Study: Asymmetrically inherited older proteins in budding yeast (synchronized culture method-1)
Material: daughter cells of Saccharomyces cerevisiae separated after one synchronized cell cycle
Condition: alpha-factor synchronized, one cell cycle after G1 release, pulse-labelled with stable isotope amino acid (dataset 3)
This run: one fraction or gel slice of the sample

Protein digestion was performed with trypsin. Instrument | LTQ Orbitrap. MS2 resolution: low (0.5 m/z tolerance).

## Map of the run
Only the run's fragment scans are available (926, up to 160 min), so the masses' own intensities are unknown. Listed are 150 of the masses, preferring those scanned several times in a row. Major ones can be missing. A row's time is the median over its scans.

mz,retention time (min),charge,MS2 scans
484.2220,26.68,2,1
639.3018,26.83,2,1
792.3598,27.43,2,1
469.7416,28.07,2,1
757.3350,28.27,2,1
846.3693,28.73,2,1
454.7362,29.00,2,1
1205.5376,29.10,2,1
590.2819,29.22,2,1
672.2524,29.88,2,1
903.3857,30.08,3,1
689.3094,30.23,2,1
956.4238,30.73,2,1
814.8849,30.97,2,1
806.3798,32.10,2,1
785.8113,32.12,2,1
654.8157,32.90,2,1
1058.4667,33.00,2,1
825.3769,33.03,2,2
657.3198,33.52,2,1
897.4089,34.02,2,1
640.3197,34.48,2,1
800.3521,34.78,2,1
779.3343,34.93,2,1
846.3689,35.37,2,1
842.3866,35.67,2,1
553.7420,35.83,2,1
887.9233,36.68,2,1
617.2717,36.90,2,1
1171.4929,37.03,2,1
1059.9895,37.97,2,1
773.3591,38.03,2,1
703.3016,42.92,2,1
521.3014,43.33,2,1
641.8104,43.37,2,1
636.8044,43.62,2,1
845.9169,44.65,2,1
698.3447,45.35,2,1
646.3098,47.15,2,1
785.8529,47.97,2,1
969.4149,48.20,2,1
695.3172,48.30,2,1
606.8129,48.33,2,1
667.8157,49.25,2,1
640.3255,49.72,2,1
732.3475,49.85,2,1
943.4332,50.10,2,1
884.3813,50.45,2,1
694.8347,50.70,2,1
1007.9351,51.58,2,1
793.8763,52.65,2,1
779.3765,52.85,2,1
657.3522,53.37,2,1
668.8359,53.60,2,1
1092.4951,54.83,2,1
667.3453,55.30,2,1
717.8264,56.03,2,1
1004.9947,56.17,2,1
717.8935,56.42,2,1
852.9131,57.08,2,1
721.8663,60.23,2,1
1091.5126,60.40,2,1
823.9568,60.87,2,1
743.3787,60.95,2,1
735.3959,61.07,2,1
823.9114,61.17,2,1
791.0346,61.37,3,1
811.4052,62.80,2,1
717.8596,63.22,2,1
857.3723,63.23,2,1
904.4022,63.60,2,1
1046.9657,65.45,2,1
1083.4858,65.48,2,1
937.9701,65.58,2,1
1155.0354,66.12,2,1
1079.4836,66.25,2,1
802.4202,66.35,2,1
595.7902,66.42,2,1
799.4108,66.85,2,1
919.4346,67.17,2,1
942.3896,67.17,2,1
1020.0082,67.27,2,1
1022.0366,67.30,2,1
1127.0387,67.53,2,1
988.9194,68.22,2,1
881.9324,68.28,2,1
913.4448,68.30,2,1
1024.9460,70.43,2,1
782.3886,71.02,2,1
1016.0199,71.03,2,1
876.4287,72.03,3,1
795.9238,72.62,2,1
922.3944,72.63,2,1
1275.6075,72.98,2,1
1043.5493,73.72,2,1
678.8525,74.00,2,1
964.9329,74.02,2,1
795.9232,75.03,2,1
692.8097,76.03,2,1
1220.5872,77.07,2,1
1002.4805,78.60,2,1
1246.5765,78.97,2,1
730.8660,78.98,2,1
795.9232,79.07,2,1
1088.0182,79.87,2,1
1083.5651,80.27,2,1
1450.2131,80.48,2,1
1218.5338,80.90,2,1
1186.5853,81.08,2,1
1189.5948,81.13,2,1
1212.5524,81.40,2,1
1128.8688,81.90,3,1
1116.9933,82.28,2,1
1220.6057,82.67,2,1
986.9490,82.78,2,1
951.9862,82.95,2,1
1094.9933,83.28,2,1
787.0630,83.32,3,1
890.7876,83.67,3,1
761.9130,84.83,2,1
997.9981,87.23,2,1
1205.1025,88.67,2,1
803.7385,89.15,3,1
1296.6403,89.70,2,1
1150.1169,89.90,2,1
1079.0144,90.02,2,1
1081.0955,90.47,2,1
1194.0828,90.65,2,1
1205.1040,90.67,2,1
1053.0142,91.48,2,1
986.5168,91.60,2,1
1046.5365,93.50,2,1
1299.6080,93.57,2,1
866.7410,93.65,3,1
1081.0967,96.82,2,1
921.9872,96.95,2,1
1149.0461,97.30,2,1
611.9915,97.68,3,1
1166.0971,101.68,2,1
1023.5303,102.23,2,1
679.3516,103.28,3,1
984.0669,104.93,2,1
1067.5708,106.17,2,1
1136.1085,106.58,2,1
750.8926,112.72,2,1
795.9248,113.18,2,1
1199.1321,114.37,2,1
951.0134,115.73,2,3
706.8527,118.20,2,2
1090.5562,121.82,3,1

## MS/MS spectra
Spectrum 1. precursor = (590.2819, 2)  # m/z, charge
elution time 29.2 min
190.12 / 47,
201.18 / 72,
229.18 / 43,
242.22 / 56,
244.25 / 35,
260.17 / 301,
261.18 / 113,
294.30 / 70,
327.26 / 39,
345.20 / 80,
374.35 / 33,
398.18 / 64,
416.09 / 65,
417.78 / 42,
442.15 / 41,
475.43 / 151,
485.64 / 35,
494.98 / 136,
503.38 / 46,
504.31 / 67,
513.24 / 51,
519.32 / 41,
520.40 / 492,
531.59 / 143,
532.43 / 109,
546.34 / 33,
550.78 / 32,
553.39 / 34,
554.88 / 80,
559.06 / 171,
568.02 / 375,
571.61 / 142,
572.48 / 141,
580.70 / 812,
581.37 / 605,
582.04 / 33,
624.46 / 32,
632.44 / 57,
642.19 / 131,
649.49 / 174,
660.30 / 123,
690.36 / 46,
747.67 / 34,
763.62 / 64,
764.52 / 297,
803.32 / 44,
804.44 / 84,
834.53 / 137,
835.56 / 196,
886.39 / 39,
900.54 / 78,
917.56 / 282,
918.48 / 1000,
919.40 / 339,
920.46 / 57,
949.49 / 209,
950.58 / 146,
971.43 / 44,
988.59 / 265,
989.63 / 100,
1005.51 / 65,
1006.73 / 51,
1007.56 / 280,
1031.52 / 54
First choice: ATGDADEPELR(+6)
Chance of being right: 0.99
Peaks accounted for:
precursor-H2O++: 581.37
y4: 520.40
y6: 764.52
y9: 1007.56
y7: 835.56
y5: 649.49
y8: 950.58
b7: 660.30
y10++: 554.88
b4: 345.20
y2: 294.30
y9++: 504.31
b6-H2O: 513.24
b9: 886.39
b4-H2O: 327.26

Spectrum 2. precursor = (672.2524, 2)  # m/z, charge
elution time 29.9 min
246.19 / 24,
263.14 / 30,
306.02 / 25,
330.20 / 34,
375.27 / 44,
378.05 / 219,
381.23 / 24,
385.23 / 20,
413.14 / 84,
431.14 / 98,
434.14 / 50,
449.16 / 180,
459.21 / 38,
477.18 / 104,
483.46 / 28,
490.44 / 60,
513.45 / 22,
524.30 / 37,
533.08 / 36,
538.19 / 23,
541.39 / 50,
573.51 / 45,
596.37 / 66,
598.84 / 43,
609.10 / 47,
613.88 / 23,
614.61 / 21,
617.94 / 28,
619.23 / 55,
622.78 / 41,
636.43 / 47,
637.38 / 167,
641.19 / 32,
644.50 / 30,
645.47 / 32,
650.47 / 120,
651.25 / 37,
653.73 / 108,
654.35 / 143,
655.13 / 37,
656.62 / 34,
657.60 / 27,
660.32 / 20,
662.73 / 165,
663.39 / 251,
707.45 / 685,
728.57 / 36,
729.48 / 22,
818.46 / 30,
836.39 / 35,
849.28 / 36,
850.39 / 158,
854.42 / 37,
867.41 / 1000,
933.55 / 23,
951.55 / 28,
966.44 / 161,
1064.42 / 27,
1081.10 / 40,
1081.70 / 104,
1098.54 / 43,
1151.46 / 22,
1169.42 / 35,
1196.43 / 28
First choice: FDDVC(cam)GC(cam)DEAR
Chance of being right: 0.99
Peaks accounted for:
y7: 867.41
y6: 707.45
precursor-H2O++: 663.39
b3: 378.05
a4: 449.16
b5: 637.38
y8: 966.44
y7-NH3: 850.39
y5: 650.47
b4: 477.18
y9: 1081.70
y4: 490.44
b5-H2O: 619.23
y3: 375.27
b9: 1098.54
y10++: 598.84
b4-H2O: 459.21
b7: 854.42
b7-H2O: 836.39
b10: 1169.42
b2: 263.14
b8-H2O: 951.55
y10: 1196.43
y9-NH3: 1064.42
y2: 246.19
b10-H2O: 1151.46

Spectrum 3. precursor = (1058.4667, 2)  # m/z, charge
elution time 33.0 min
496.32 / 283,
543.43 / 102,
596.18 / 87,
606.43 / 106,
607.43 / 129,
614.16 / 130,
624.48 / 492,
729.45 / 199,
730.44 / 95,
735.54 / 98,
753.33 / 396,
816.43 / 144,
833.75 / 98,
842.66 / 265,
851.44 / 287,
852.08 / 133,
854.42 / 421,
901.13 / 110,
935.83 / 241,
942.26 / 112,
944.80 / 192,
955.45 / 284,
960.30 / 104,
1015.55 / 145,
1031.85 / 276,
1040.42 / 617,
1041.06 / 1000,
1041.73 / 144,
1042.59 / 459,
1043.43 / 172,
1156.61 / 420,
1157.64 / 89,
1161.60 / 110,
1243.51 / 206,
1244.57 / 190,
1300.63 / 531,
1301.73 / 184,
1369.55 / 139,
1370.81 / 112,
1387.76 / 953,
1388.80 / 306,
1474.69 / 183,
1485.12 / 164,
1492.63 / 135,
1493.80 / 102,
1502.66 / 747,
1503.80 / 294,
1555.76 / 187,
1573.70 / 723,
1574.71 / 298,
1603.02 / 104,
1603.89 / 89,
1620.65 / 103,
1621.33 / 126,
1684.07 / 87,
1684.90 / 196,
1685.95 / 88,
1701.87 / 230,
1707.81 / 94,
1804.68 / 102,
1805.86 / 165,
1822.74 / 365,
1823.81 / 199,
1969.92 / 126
First choice: IDSVQADSGSNSTTEQSDFK
Chance of being right: 0.99
Peaks accounted for:
y13: 1387.76
y14: 1502.66
y15: 1573.70
y12: 1300.63
y5: 624.48
y9: 1042.59
y7: 854.42
y10: 1156.61
y6: 753.33
b18: 1822.74
y13 isotope: 1388.80
y15 isotope: 1574.71
y14 isotope: 1503.80
y16++: 851.44
y8: 955.45
y4: 496.32
y16: 1701.87
y11: 1243.51
b7: 729.45
b18 isotope: 1823.81
y18++: 944.80
y15-H2O: 1555.76
y12 isotope: 1301.73
b15-H2O: 1474.69
y9 isotope: 1043.43
b18-NH3: 1805.86
b8: 816.43
b15: 1492.63
b6: 614.16
y5-NH3: 607.43
b19: 1969.92
b12: 1161.60
y17++: 901.13
y5-H2O: 606.43
b10: 960.30
b16: 1620.65
b15 isotope: 1493.80
b18-H2O: 1804.68
b5: 543.43
b7 isotope: 730.44
b17: 1707.81
y10 isotope: 1157.64
b6-H2O: 596.18

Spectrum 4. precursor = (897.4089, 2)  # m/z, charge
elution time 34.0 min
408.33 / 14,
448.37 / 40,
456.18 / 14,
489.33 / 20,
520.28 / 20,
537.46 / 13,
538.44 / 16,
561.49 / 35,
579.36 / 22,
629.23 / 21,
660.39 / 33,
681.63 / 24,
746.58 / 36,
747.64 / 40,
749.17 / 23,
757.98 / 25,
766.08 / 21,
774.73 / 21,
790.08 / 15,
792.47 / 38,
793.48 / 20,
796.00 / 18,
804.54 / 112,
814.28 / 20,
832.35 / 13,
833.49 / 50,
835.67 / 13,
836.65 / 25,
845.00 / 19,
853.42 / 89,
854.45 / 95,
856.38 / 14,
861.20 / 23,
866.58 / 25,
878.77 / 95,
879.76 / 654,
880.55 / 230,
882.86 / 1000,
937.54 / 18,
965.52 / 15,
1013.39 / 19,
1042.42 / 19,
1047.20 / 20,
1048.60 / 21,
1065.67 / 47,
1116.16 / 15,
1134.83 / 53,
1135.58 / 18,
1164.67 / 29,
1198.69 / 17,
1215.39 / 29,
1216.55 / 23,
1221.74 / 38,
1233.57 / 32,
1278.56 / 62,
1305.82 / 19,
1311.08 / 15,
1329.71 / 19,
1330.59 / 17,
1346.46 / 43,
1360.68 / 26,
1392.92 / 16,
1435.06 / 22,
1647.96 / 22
First choice: DASQNGSGDSQSVISVDK
Chance of being right: 0.90
Peaks accounted for:
y16++: 804.54
y13: 1278.56
y11: 1134.83
y7: 747.64
y4: 448.37
y12: 1221.74
y5: 561.49
b13: 1233.57
b17: 1647.96

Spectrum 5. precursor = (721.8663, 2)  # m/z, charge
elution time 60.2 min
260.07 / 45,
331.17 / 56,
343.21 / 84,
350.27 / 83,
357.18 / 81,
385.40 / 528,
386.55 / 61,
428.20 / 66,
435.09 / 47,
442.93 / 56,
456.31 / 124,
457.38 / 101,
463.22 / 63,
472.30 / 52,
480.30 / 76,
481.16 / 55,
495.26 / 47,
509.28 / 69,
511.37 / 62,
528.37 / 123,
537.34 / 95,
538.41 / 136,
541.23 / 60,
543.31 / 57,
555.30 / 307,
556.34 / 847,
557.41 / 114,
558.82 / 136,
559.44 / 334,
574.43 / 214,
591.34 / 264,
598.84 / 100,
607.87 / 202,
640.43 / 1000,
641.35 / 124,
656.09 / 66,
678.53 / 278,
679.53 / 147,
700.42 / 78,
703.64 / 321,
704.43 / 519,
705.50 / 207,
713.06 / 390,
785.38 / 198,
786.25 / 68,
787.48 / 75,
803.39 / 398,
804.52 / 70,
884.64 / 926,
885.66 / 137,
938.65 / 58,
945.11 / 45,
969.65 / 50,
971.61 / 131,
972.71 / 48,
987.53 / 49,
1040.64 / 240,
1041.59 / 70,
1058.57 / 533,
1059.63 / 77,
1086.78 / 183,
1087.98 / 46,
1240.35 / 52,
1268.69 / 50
First choice: DLQDSPFPSAPLR
Chance of being right: 0.99
Peaks accounted for:
y6: 640.43
y8: 884.64
b10: 1058.57
y3: 385.40
b7: 803.39
precursor-H2O++: 713.06
b5: 559.44
b10-H2O: 1040.64
y11++: 607.87
b7-H2O: 785.38
y10: 1086.78
y8 isotope: 885.66
y9: 971.61
y6 isotope: 641.35
y4: 456.31
y11-H2O++: 598.84
b3: 357.18
b10 isotope: 1059.63
y7: 787.48
b7 isotope: 804.52
b7-H2O isotope: 786.25
y3 isotope: 386.55
b5-H2O: 541.23
y5: 543.31
y8++: 442.93
b4: 472.30
b9-H2O: 969.65
b12: 1268.69
b9: 987.53
y9 isotope: 972.71
y10 isotope: 1087.98

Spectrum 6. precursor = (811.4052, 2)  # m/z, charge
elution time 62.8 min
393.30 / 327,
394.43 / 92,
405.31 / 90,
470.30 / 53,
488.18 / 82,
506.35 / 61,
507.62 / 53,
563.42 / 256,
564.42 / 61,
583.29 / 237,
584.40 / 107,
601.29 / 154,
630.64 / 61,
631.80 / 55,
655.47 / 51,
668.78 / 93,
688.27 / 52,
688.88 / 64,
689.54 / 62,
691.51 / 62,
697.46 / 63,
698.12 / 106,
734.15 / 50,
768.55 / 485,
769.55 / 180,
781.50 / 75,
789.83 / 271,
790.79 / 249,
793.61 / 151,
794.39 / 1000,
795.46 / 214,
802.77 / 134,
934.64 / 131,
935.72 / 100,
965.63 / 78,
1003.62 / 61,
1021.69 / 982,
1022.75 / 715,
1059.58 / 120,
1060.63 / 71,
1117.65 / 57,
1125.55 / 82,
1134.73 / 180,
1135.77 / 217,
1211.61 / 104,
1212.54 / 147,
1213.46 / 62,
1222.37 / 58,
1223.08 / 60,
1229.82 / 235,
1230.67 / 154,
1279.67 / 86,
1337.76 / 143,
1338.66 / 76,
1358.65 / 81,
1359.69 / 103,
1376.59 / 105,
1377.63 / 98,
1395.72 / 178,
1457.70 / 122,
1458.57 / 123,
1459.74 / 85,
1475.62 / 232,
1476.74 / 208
First choice: DLDGSISENQGLFVK
Chance of being right: 0.99
Peaks accounted for:
y9: 1021.69
y9 isotope: 1022.75
y3: 393.30
y5: 563.42
b6-H2O: 583.29
b12: 1229.82
b14: 1475.62
b14 isotope: 1476.74
y10: 1134.73
b12 isotope: 1230.67
b6: 601.29
b12-NH3: 1212.54
precursor-H2O++: 802.77
y8: 934.64
b14-H2O: 1457.70
b10: 1059.58
b6-H2O isotope: 584.40
b13: 1376.59
b12-H2O: 1211.61
b13-NH3: 1359.69
y8 isotope: 935.72
b13 isotope: 1377.63
y3 isotope: 394.43
b5: 488.18
b13-H2O: 1358.65
b10 isotope: 1060.63
y13++: 697.46
b12-NH3 isotope: 1213.46
y6: 691.51
y4: 506.35
y9-H2O: 1003.62
y5 isotope: 564.42
y10-NH3: 1117.65
b5-H2O: 470.30
b7: 688.27

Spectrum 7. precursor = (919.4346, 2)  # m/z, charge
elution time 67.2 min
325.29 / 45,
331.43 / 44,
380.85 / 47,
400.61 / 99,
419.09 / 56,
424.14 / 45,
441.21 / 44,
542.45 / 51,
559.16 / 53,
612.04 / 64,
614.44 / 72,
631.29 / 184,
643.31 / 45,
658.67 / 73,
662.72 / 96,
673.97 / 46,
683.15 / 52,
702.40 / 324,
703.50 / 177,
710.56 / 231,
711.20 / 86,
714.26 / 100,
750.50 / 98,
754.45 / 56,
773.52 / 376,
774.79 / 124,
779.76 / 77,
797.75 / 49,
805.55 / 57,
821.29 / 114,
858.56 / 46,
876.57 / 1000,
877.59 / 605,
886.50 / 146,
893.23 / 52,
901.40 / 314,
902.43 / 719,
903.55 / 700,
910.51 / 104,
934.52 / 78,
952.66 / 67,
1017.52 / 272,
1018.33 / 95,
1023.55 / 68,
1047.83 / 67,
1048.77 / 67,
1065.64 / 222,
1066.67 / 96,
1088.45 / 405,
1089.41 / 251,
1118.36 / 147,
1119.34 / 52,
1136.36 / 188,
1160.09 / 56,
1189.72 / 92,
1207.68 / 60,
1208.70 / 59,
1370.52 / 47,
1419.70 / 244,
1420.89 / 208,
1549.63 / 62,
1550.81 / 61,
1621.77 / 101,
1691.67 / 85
First choice: DESSPYAAMLAAQDVAAK
Chance of being right: 0.99
Peaks accounted for:
y11: 1088.45
y8: 773.52
y7: 702.40
y10: 1017.52
y11 isotope: 1089.41
y14: 1419.70
y14++: 710.56
y14 isotope: 1420.89
b11: 1136.36
y6: 631.29
y7 isotope: 703.50
b11-H2O: 1118.36
y9: 886.50
b8: 821.29
precursor-H2O++: 910.51
y10 isotope: 1018.33
b17: 1691.67
b15: 1549.63
b15 isotope: 1550.81
b12: 1207.68
b4: 419.09
b11-H2O isotope: 1119.34

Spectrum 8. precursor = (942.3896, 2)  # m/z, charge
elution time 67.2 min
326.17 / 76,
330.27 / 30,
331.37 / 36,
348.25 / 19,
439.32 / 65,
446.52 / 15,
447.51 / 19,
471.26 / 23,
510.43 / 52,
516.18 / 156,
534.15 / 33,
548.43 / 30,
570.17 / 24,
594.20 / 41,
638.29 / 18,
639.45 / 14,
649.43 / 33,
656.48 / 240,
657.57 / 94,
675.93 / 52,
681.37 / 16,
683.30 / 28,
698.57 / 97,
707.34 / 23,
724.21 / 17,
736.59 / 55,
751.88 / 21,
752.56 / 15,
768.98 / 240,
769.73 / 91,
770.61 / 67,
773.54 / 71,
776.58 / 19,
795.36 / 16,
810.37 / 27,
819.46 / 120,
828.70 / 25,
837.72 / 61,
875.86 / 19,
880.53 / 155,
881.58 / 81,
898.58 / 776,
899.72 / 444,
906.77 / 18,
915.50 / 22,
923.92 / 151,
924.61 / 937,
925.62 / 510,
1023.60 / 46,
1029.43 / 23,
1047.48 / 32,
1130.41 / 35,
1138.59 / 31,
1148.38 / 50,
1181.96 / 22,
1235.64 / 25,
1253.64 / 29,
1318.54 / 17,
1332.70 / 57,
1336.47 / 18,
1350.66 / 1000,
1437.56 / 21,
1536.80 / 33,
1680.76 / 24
First choice: DMTWPDDWTSTTQDGK
Chance of being right: 0.99
Peaks accounted for:
y12: 1350.66
y13++: 768.98
b4-H2O: 516.18
y14++ or y8-H2O: 819.46
y12-H2O: 1332.70
y7: 736.59
y12++: 675.93
b9: 1148.38
y9: 1023.60
b9-H2O: 1130.41
b4: 534.15
y6: 649.43
y13: 1536.80
b8: 1047.48
y10: 1138.59
y5: 548.43
b3-H2O: 330.27
y11: 1253.64
b14: 1680.76
y10++: 570.17
b8-H2O: 1029.43
b12: 1437.56
b3: 348.25

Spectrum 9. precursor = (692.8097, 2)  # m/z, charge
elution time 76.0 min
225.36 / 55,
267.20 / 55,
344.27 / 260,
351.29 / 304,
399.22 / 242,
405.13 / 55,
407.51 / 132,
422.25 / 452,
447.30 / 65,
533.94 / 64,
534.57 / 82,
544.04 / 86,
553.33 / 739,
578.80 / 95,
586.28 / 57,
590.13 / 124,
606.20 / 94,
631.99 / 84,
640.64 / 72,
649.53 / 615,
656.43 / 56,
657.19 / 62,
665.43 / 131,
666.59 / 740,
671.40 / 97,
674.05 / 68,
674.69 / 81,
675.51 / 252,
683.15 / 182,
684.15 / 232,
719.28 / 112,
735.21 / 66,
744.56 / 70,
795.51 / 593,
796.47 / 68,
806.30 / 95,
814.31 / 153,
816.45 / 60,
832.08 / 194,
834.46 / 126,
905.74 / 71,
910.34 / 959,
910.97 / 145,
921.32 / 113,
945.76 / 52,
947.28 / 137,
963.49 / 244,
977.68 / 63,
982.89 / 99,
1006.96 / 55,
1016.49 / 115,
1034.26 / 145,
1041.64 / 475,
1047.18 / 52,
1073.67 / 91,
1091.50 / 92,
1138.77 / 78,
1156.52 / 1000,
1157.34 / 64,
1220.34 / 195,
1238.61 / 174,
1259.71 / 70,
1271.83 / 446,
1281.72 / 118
First choice: IDDMDELMAGFK
Chance of being right: 0.99
Peaks accounted for:
y10: 1156.52
y8: 910.34
y6: 666.59
y5: 553.33
y7: 795.51
y9: 1041.64
y4: 422.25
y11: 1271.83
y3: 351.29
b3: 344.27
b8: 963.49
precursor-H2O++: 684.15
b11: 1238.61
b7-H2O: 814.31
b9: 1034.26
b5: 590.13
b9-H2O: 1016.49
b6: 719.28
y10++: 578.80
b10: 1091.50
y10-H2O: 1138.77
y7 isotope: 796.47
a4: 447.30
y10 isotope: 1157.34

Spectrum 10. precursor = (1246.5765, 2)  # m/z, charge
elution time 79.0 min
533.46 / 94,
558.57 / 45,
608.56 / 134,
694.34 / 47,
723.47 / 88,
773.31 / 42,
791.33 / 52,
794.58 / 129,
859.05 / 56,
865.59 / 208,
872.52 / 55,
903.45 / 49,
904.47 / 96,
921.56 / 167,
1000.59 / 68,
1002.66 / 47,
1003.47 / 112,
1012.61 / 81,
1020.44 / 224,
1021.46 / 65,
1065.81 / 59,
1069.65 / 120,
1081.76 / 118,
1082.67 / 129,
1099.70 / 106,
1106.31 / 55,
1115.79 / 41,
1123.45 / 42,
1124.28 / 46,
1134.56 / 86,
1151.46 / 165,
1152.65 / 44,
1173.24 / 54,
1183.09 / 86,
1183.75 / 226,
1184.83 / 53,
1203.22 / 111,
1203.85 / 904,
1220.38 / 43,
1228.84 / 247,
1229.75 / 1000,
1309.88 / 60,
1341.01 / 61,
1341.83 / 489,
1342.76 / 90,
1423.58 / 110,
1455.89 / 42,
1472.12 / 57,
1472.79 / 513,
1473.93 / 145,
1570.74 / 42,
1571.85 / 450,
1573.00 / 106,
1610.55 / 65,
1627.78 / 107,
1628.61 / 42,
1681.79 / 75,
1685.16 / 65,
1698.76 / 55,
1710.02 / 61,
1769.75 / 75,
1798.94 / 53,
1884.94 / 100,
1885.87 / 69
First choice: VFDC(cam)GDNIVMSANGFAADGDALVK(+6)
Chance of being right: 0.99
Peaks accounted for:
y15: 1472.79
y14: 1341.83
y16: 1571.85
y12: 1183.75
b9: 1020.44
y9: 865.59
b8: 921.56
b10: 1151.46
y15 isotope: 1473.93
y6: 608.56
y8: 794.58
y11: 1069.65
b9-NH3: 1003.47
b13: 1423.58
b15: 1627.78
y16 isotope: 1573.00
b18: 1884.94
b8-NH3: 904.47
y5-H2O: 533.46
y14 isotope: 1342.76
y7: 723.47
b10-NH3: 1134.56
y10: 1012.61
b16-NH3: 1681.79
b17: 1769.75
b18 isotope: 1885.87
y17: 1685.16
b9 isotope: 1021.46
b12: 1309.88
b16: 1698.76
y12 isotope: 1184.83
y18: 1798.94
b7-NH3: 791.33
b8-H2O: 903.45
b9-H2O: 1002.66
b6: 694.34
b10 isotope: 1152.65
y15-NH3: 1455.89
b15 isotope: 1628.61

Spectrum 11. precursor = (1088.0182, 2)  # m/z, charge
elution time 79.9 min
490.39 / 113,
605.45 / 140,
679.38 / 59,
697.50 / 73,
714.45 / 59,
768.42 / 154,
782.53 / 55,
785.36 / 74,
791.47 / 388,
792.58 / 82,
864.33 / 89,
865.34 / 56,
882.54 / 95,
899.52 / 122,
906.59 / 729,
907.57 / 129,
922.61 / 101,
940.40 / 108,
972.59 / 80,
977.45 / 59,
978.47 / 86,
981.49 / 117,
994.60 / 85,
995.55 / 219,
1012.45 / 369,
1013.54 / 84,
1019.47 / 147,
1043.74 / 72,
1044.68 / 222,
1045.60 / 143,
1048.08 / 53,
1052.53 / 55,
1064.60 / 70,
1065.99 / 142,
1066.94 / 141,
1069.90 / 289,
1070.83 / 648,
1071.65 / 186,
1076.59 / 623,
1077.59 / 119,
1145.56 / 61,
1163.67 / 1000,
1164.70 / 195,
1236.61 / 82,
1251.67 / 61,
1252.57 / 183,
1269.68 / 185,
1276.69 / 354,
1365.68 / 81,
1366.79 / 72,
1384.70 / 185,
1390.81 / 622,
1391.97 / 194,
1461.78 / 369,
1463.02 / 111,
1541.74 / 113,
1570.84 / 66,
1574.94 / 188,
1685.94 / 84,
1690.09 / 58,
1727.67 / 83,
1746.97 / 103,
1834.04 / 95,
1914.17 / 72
First choice: VNQSGDLANLSGLDWDDLSR
Chance of being right: 0.99
Peaks accounted for:
y10: 1163.67
y7: 906.59
y9: 1076.59
y12: 1390.81
y6: 791.47
b10: 1012.45
y13: 1461.78
y11: 1276.69
b10-NH3: 995.55
y10 isotope: 1164.70
y12 isotope: 1391.97
y14: 1574.94
b14: 1384.70
b13: 1269.68
b13-NH3: 1252.57
b8-NH3: 768.42
y8: 1019.47
y5: 605.45
y7 isotope: 907.57
b9: 899.52
y9 isotope: 1077.59
y18++: 981.49
y4: 490.39
y16: 1746.97
y17: 1834.04
b9-NH3: 882.54
b10-H2O: 994.60
b10 isotope: 1013.54
b16: 1685.94
y6 isotope: 792.58
y18-H2O++: 972.59
b8: 785.36
b7-NH3: 697.50
b18: 1914.17
b15: 1570.84
b13-H2O: 1251.67
y10-H2O: 1145.56
b7: 714.45
y15: 1690.09

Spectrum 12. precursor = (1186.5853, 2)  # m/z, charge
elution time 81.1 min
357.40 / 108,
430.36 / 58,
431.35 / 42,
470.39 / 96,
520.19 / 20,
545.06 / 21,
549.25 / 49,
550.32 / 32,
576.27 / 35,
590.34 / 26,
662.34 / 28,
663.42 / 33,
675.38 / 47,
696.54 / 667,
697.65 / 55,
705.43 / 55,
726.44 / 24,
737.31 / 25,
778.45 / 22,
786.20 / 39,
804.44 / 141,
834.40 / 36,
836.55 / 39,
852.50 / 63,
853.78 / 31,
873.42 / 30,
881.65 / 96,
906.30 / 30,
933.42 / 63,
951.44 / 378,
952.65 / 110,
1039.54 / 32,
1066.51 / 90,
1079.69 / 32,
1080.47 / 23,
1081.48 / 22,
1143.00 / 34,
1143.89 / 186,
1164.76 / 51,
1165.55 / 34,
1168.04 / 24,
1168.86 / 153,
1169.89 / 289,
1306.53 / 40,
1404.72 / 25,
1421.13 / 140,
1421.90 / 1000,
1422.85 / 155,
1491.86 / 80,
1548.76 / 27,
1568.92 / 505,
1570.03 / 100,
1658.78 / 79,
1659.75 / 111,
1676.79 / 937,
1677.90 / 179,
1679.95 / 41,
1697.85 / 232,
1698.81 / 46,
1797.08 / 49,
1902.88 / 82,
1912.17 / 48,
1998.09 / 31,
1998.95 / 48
First choice: VDFVDVEFPEENAGQPEIPLK
Chance of being right: 0.99
Peaks accounted for:
y13: 1421.90
b15: 1676.79
y6: 696.54
y14: 1568.92
b8: 951.44
y15: 1697.85
b15 isotope: 1677.90
y13 isotope: 1422.85
b7: 804.44
b15-NH3: 1659.75
y3: 357.40
y14 isotope: 1570.03
y8: 881.65
y4: 470.39
y10: 1066.51
b17: 1902.88
b13: 1491.86
b15-H2O: 1658.78
b8-H2O: 933.42
y6 isotope: 697.65
y16: 1797.08
b18-NH3: 1998.95
y17: 1912.17
b6: 675.38
y15 isotope: 1698.81
y15-H2O: 1679.95
b11: 1306.53
b5: 576.27
y19++: 1079.69
b18-H2O: 1998.09
b14: 1548.76
y13-NH3: 1404.72

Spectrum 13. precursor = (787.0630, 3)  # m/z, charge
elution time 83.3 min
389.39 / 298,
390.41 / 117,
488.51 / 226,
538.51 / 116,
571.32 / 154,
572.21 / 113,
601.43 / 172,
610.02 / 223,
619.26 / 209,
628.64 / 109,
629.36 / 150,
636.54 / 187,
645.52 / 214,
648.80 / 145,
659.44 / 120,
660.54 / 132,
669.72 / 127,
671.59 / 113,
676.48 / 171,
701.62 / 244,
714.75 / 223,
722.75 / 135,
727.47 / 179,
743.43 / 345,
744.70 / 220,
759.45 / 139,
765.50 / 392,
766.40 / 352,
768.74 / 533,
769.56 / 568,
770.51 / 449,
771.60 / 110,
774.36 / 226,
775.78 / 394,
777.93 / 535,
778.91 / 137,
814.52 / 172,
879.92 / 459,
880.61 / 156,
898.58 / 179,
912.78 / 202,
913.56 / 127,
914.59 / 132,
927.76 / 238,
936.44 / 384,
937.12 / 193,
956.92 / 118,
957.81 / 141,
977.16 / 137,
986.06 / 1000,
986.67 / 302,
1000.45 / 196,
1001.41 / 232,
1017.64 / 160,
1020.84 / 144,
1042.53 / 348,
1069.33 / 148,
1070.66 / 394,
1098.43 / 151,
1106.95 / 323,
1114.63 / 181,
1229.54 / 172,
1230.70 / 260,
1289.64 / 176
First choice: IDSLAQNDC(cam)NSALDQLLVLEK
Chance of being right: 0.90
Peaks accounted for:
b18++: 986.06
b16++: 879.92
y9: 1070.66
b17++: 936.44
b19++: 1042.53
b20++: 1106.95
y3: 389.39
b17-H2O++: 927.76
y4: 488.51
y6: 714.75
b11++: 610.02
b12++: 645.52
b9-NH3: 1000.45
b12-H2O++: 636.54
b12: 1289.64
y5: 601.43
b15-H2O++: 814.52
b9: 1017.64
b20-H2O++: 1098.43
y8: 957.81
b14++: 759.45
b18-H2O++: 977.16
b6: 628.64

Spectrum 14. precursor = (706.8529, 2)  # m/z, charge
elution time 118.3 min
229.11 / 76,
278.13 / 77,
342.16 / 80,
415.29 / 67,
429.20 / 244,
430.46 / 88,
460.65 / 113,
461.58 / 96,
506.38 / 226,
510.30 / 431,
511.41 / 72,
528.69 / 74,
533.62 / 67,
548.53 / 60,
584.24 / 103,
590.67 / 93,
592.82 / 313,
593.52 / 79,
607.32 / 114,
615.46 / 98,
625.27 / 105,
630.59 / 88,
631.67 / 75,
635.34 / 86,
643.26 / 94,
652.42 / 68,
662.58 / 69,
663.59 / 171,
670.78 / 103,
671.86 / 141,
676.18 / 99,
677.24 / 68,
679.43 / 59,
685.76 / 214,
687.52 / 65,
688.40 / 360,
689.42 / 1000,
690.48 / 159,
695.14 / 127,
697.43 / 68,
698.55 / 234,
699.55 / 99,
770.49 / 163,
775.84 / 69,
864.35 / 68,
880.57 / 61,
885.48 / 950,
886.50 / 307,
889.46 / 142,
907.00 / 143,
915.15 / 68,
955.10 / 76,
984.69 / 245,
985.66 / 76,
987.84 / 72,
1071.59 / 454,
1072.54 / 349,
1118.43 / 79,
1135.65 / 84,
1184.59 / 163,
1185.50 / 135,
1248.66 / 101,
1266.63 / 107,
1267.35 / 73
First choice: DILSVDYTDIMK
Chance of being right: 0.99
Peaks accounted for:
y7: 885.48
y9: 1071.59
b5-H2O: 510.30
y9 isotope: 1072.54
y10++: 592.82
y7 isotope: 886.50
y8: 984.69
b4: 429.20
y4: 506.38
y10: 1184.59
y6: 770.49
b8-H2O: 889.46
y10 isotope: 1185.50
y5: 607.32
b11: 1266.63
b6-H2O: 625.27
b11-H2O: 1248.66
b6: 643.26
b10: 1135.65
b3: 342.16
y2: 278.13
b2: 229.11
y8 isotope: 985.66
b5-H2O isotope: 511.41

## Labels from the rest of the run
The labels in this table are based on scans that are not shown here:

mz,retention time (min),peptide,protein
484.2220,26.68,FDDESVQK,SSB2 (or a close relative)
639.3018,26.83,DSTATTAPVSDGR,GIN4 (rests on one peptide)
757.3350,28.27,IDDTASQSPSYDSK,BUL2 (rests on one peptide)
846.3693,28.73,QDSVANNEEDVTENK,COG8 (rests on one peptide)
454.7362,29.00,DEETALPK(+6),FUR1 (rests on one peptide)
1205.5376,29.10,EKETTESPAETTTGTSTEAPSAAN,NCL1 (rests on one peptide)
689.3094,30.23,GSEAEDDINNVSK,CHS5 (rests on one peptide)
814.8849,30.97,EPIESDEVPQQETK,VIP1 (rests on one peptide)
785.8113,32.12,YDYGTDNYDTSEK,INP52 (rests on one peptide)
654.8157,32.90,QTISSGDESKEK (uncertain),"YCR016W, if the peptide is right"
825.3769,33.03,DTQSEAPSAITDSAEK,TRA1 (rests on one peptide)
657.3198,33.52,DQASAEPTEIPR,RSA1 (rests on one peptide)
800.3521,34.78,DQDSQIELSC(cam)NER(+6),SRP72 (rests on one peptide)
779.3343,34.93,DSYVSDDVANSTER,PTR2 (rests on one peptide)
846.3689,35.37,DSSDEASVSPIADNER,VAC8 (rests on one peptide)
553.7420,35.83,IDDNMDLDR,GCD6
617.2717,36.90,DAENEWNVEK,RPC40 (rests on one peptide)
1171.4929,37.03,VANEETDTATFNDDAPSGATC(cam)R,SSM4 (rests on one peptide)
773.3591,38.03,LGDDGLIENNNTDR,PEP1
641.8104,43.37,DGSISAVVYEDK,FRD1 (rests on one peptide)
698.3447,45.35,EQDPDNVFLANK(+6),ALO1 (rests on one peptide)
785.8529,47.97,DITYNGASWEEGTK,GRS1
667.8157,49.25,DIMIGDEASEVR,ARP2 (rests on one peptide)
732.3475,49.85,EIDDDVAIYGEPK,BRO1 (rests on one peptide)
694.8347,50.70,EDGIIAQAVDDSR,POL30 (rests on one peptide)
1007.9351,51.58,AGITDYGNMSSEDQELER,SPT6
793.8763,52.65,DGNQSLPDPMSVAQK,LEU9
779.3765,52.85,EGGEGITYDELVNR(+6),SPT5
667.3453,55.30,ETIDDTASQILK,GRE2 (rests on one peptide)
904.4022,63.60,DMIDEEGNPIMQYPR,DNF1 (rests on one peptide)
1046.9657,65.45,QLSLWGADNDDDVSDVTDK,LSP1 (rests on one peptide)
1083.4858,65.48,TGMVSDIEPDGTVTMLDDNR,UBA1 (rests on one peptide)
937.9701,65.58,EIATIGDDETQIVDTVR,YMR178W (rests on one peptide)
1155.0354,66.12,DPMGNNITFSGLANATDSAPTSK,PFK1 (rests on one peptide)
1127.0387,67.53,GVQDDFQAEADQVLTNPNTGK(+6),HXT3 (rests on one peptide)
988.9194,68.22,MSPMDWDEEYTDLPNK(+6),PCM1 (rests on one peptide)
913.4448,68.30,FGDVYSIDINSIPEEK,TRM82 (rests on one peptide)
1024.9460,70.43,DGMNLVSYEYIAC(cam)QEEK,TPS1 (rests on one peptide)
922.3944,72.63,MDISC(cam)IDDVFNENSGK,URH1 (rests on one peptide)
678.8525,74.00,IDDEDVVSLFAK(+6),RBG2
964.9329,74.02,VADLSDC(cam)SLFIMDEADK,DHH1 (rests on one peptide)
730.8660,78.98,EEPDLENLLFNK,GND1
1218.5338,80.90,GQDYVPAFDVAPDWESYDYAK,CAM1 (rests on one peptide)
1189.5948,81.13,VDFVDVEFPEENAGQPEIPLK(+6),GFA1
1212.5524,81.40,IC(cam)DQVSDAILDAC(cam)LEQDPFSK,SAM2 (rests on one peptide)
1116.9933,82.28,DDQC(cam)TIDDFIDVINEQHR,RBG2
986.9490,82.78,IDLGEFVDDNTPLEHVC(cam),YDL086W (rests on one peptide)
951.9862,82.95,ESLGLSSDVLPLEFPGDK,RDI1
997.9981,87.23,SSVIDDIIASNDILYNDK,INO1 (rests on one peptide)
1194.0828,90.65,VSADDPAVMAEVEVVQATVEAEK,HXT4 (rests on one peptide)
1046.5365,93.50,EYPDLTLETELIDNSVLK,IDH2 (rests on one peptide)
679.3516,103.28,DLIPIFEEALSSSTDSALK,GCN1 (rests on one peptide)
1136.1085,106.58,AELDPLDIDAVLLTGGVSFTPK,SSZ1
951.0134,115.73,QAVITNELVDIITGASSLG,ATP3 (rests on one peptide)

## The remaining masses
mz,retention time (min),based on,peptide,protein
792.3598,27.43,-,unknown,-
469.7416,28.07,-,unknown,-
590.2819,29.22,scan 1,ATGDADEPELR(+6),RPO21
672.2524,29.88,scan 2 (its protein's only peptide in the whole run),FDDVC(cam)GC(cam)DEAR,YME1 (rests on one peptide)
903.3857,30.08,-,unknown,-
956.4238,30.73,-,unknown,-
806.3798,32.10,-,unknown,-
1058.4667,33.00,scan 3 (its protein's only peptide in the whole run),IDSVQADSGSNSTTEQSDFK,SSD1 (rests on one peptide)
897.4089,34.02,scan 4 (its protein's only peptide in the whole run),DASQNGSGDSQSVISVDK,TOA2 (rests on one peptide)
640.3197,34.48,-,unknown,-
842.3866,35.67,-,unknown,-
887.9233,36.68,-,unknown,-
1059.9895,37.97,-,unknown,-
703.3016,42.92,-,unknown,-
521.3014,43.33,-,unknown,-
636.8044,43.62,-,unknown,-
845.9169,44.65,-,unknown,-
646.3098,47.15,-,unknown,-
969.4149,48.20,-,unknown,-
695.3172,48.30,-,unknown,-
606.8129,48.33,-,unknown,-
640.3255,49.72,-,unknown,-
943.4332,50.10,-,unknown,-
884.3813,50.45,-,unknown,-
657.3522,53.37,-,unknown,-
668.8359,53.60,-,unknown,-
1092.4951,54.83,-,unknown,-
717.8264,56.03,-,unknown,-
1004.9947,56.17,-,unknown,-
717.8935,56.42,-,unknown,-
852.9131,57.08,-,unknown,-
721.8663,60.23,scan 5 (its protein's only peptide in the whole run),DLQDSPFPSAPLR,CAP2 (rests on one peptide)
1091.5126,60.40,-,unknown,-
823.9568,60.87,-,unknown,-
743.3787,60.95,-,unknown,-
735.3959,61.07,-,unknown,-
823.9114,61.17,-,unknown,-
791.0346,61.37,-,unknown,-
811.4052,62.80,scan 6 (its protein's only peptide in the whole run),DLDGSISENQGLFVK,PGM1 (rests on one peptide)
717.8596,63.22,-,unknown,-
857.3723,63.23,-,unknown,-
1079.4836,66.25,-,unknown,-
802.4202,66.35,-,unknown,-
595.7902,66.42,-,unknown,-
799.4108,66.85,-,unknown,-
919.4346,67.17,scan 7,DESSPYAAMLAAQDVAAK,RPS14A (or a close relative)
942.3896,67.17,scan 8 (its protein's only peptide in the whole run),DMTWPDDWTSTTQDGK,MAP1 (rests on one peptide)
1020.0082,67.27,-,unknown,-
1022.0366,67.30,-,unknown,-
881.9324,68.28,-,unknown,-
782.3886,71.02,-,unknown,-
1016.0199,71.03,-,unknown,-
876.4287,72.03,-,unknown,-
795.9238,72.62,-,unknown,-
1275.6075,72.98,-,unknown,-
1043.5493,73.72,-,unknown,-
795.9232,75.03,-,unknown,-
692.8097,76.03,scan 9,IDDMDELMAGFK,DED81
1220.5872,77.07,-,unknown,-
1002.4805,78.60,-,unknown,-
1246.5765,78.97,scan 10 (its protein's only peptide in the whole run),VFDC(cam)GDNIVMSANGFAADGDALVK(+6),PRE7 (rests on one peptide)
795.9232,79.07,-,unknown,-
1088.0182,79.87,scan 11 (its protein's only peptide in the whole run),VNQSGDLANLSGLDWDDLSR,TPA1 (rests on one peptide)
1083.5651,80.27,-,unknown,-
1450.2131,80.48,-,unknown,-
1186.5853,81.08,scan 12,VDFVDVEFPEENAGQPEIPLK,GFA1
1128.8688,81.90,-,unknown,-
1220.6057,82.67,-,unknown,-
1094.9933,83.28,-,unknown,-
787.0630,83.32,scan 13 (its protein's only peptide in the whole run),IDSLAQNDC(cam)NSALDQLLVLEK,RPN5 (rests on one peptide)
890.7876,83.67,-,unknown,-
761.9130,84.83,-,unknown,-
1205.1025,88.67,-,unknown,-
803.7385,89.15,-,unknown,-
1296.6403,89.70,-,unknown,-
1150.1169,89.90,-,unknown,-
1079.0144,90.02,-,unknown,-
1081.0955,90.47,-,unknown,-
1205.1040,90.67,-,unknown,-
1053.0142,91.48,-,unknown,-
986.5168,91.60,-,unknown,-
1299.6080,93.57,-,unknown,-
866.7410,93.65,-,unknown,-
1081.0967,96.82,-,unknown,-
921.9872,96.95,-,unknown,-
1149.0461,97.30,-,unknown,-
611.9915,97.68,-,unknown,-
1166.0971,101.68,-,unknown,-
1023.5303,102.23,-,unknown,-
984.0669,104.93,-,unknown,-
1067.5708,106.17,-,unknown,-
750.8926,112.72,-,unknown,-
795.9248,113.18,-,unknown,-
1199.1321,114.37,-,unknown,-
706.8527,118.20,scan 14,DILSVDYTDIMK,TY1B-GR1 (or a close relative)
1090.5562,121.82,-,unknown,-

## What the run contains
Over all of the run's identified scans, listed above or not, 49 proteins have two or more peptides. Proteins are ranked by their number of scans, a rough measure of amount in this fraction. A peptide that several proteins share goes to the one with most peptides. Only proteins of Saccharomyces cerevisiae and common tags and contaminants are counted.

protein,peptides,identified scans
"Pyruvate kinase 1 (CDC19, P00549)",4,52
"Enolase 2 (ENO2, P00925) (or a close relative)",2,45
"Phosphoglycerate kinase (PGK1, P00560)",2,24
"Ribosome-associated molecular chaperone SSB2 (SSB2, P40150) (or a close relative)",5,7
"Asparagine--tRNA ligase, cytoplasmic (DED81, P38707)",4,7
"UBX domain-containing protein 1 (SHP1, P34223)",3,5
"Elongation factor 2 (EFT1, P32324)",3,5
"Small ribosomal subunit protein uS11A (RPS14A, P06367) (or a close relative)",2,5
"ATP-dependent RNA helicase DBP5 (DBP5, P20449)",3,4
"Transcription elongation factor SPT5 (SPT5, P27692)",3,4
"Glutamine--fructose-6-phosphate aminotransferase [isomerizing] (GFA1, P14742)",3,4
"Transposon Ty1-GR1 Gag-Pol polyprotein (TY1B-GR1, Q12141) (or a close relative)",2,4
"ATP-dependent molecular chaperone HSC82 (HSC82, P15108)",3,3
"Aminopeptidase 2, mitochondrial (APE2, P32454)",3,3
"Stress protein DDR48 (DDR48, P18899)",2,3
"Glycine--tRNA ligase 1, mitochondrial (GRS1, P38088)",2,3
"V-type proton ATPase subunit E (VMA4, P22203)",2,3
"Nucleolar protein 58 (NOP58, Q12499)",2,3
"Small ribosomal subunit protein eS4B (RPS4B, P0CX36)",2,3
"6-phosphogluconate dehydrogenase, decarboxylating 1 (GND1, P38720)",2,2
"Acetyl-CoA carboxylase (ACC1, Q00955)",2,2
"2-isopropylmalate synthase 2, mitochondrial (LEU9, Q12166)",2,2
"Ribosome-associated complex subunit SSZ1 (SSZ1, P38788)",2,2
"Vacuolar protein sorting/targeting protein VPS10 (PEP1, P32319)",2,2
"Saccharopepsin (PEP4, P07267)",2,2
"Plasma membrane ATPase 1 (PMA1, P05030)",2,2
"Endoplasmic reticulum transmembrane helix translocase (SPF1, P39986)",2,2
"Rho GDP-dissociation inhibitor (RDI1, Q12434)",2,2
"DNA-directed RNA polymerase II subunit RPB1 (RPO21, P04050)",2,2
"Coatomer subunit beta' (SEC27, P41811)",2,2
"Clathrin heavy chain (CHC1, P22137)",2,2
"Aspartate-semialdehyde dehydrogenase (HOM2, P13663)",2,2
"Fimbrin (SAC6, P32599)",2,2
"Translation initiation factor eIF2B subunit epsilon (GCD6, P32501)",2,2
"Maintenance of telomere capping protein 1 (MTC1, P47018)",2,2
"Nucleolar GTP-binding protein 1 (NOG1, Q02892)",2,2
"FACT complex subunit SPT16 (SPT16, P32558)",2,2
"Ribosome-interacting GTPase 2 (RBG2, P53295)",2,2
"Leucine--tRNA ligase, cytoplasmic (CDC60, P26637)",2,2
"ATP-dependent RNA helicase HCA4 (HCA4, P20448) (or a close relative)",2,2
"Glycerol-3-phosphate dehydrogenase [NAD(+)] 1 (GPD1, Q00055)",2,2
"Eukaryotic initiation factor 4F subunit p150 (TIF4631, P39935)",2,2
"Pyruvate carboxylase 1 (PYC1, P11154)",2,2
"Multifunctional protein URA2 (URA2, P07259)",2,2
"Reduced viability upon starvation protein 167 (RVS167, P39743)",2,2
"Transcription elongation factor SPT6 (SPT6, P23615)",2,2
"Uncharacterized protein YCR016W (YCR016W, P25617)",2,2
"Fatty acid synthase subunit beta (FAS1, P07149)",2,2
"Cytochrome b-c1 complex subunit 2, mitochondrial (QCR2, P07257)",2,2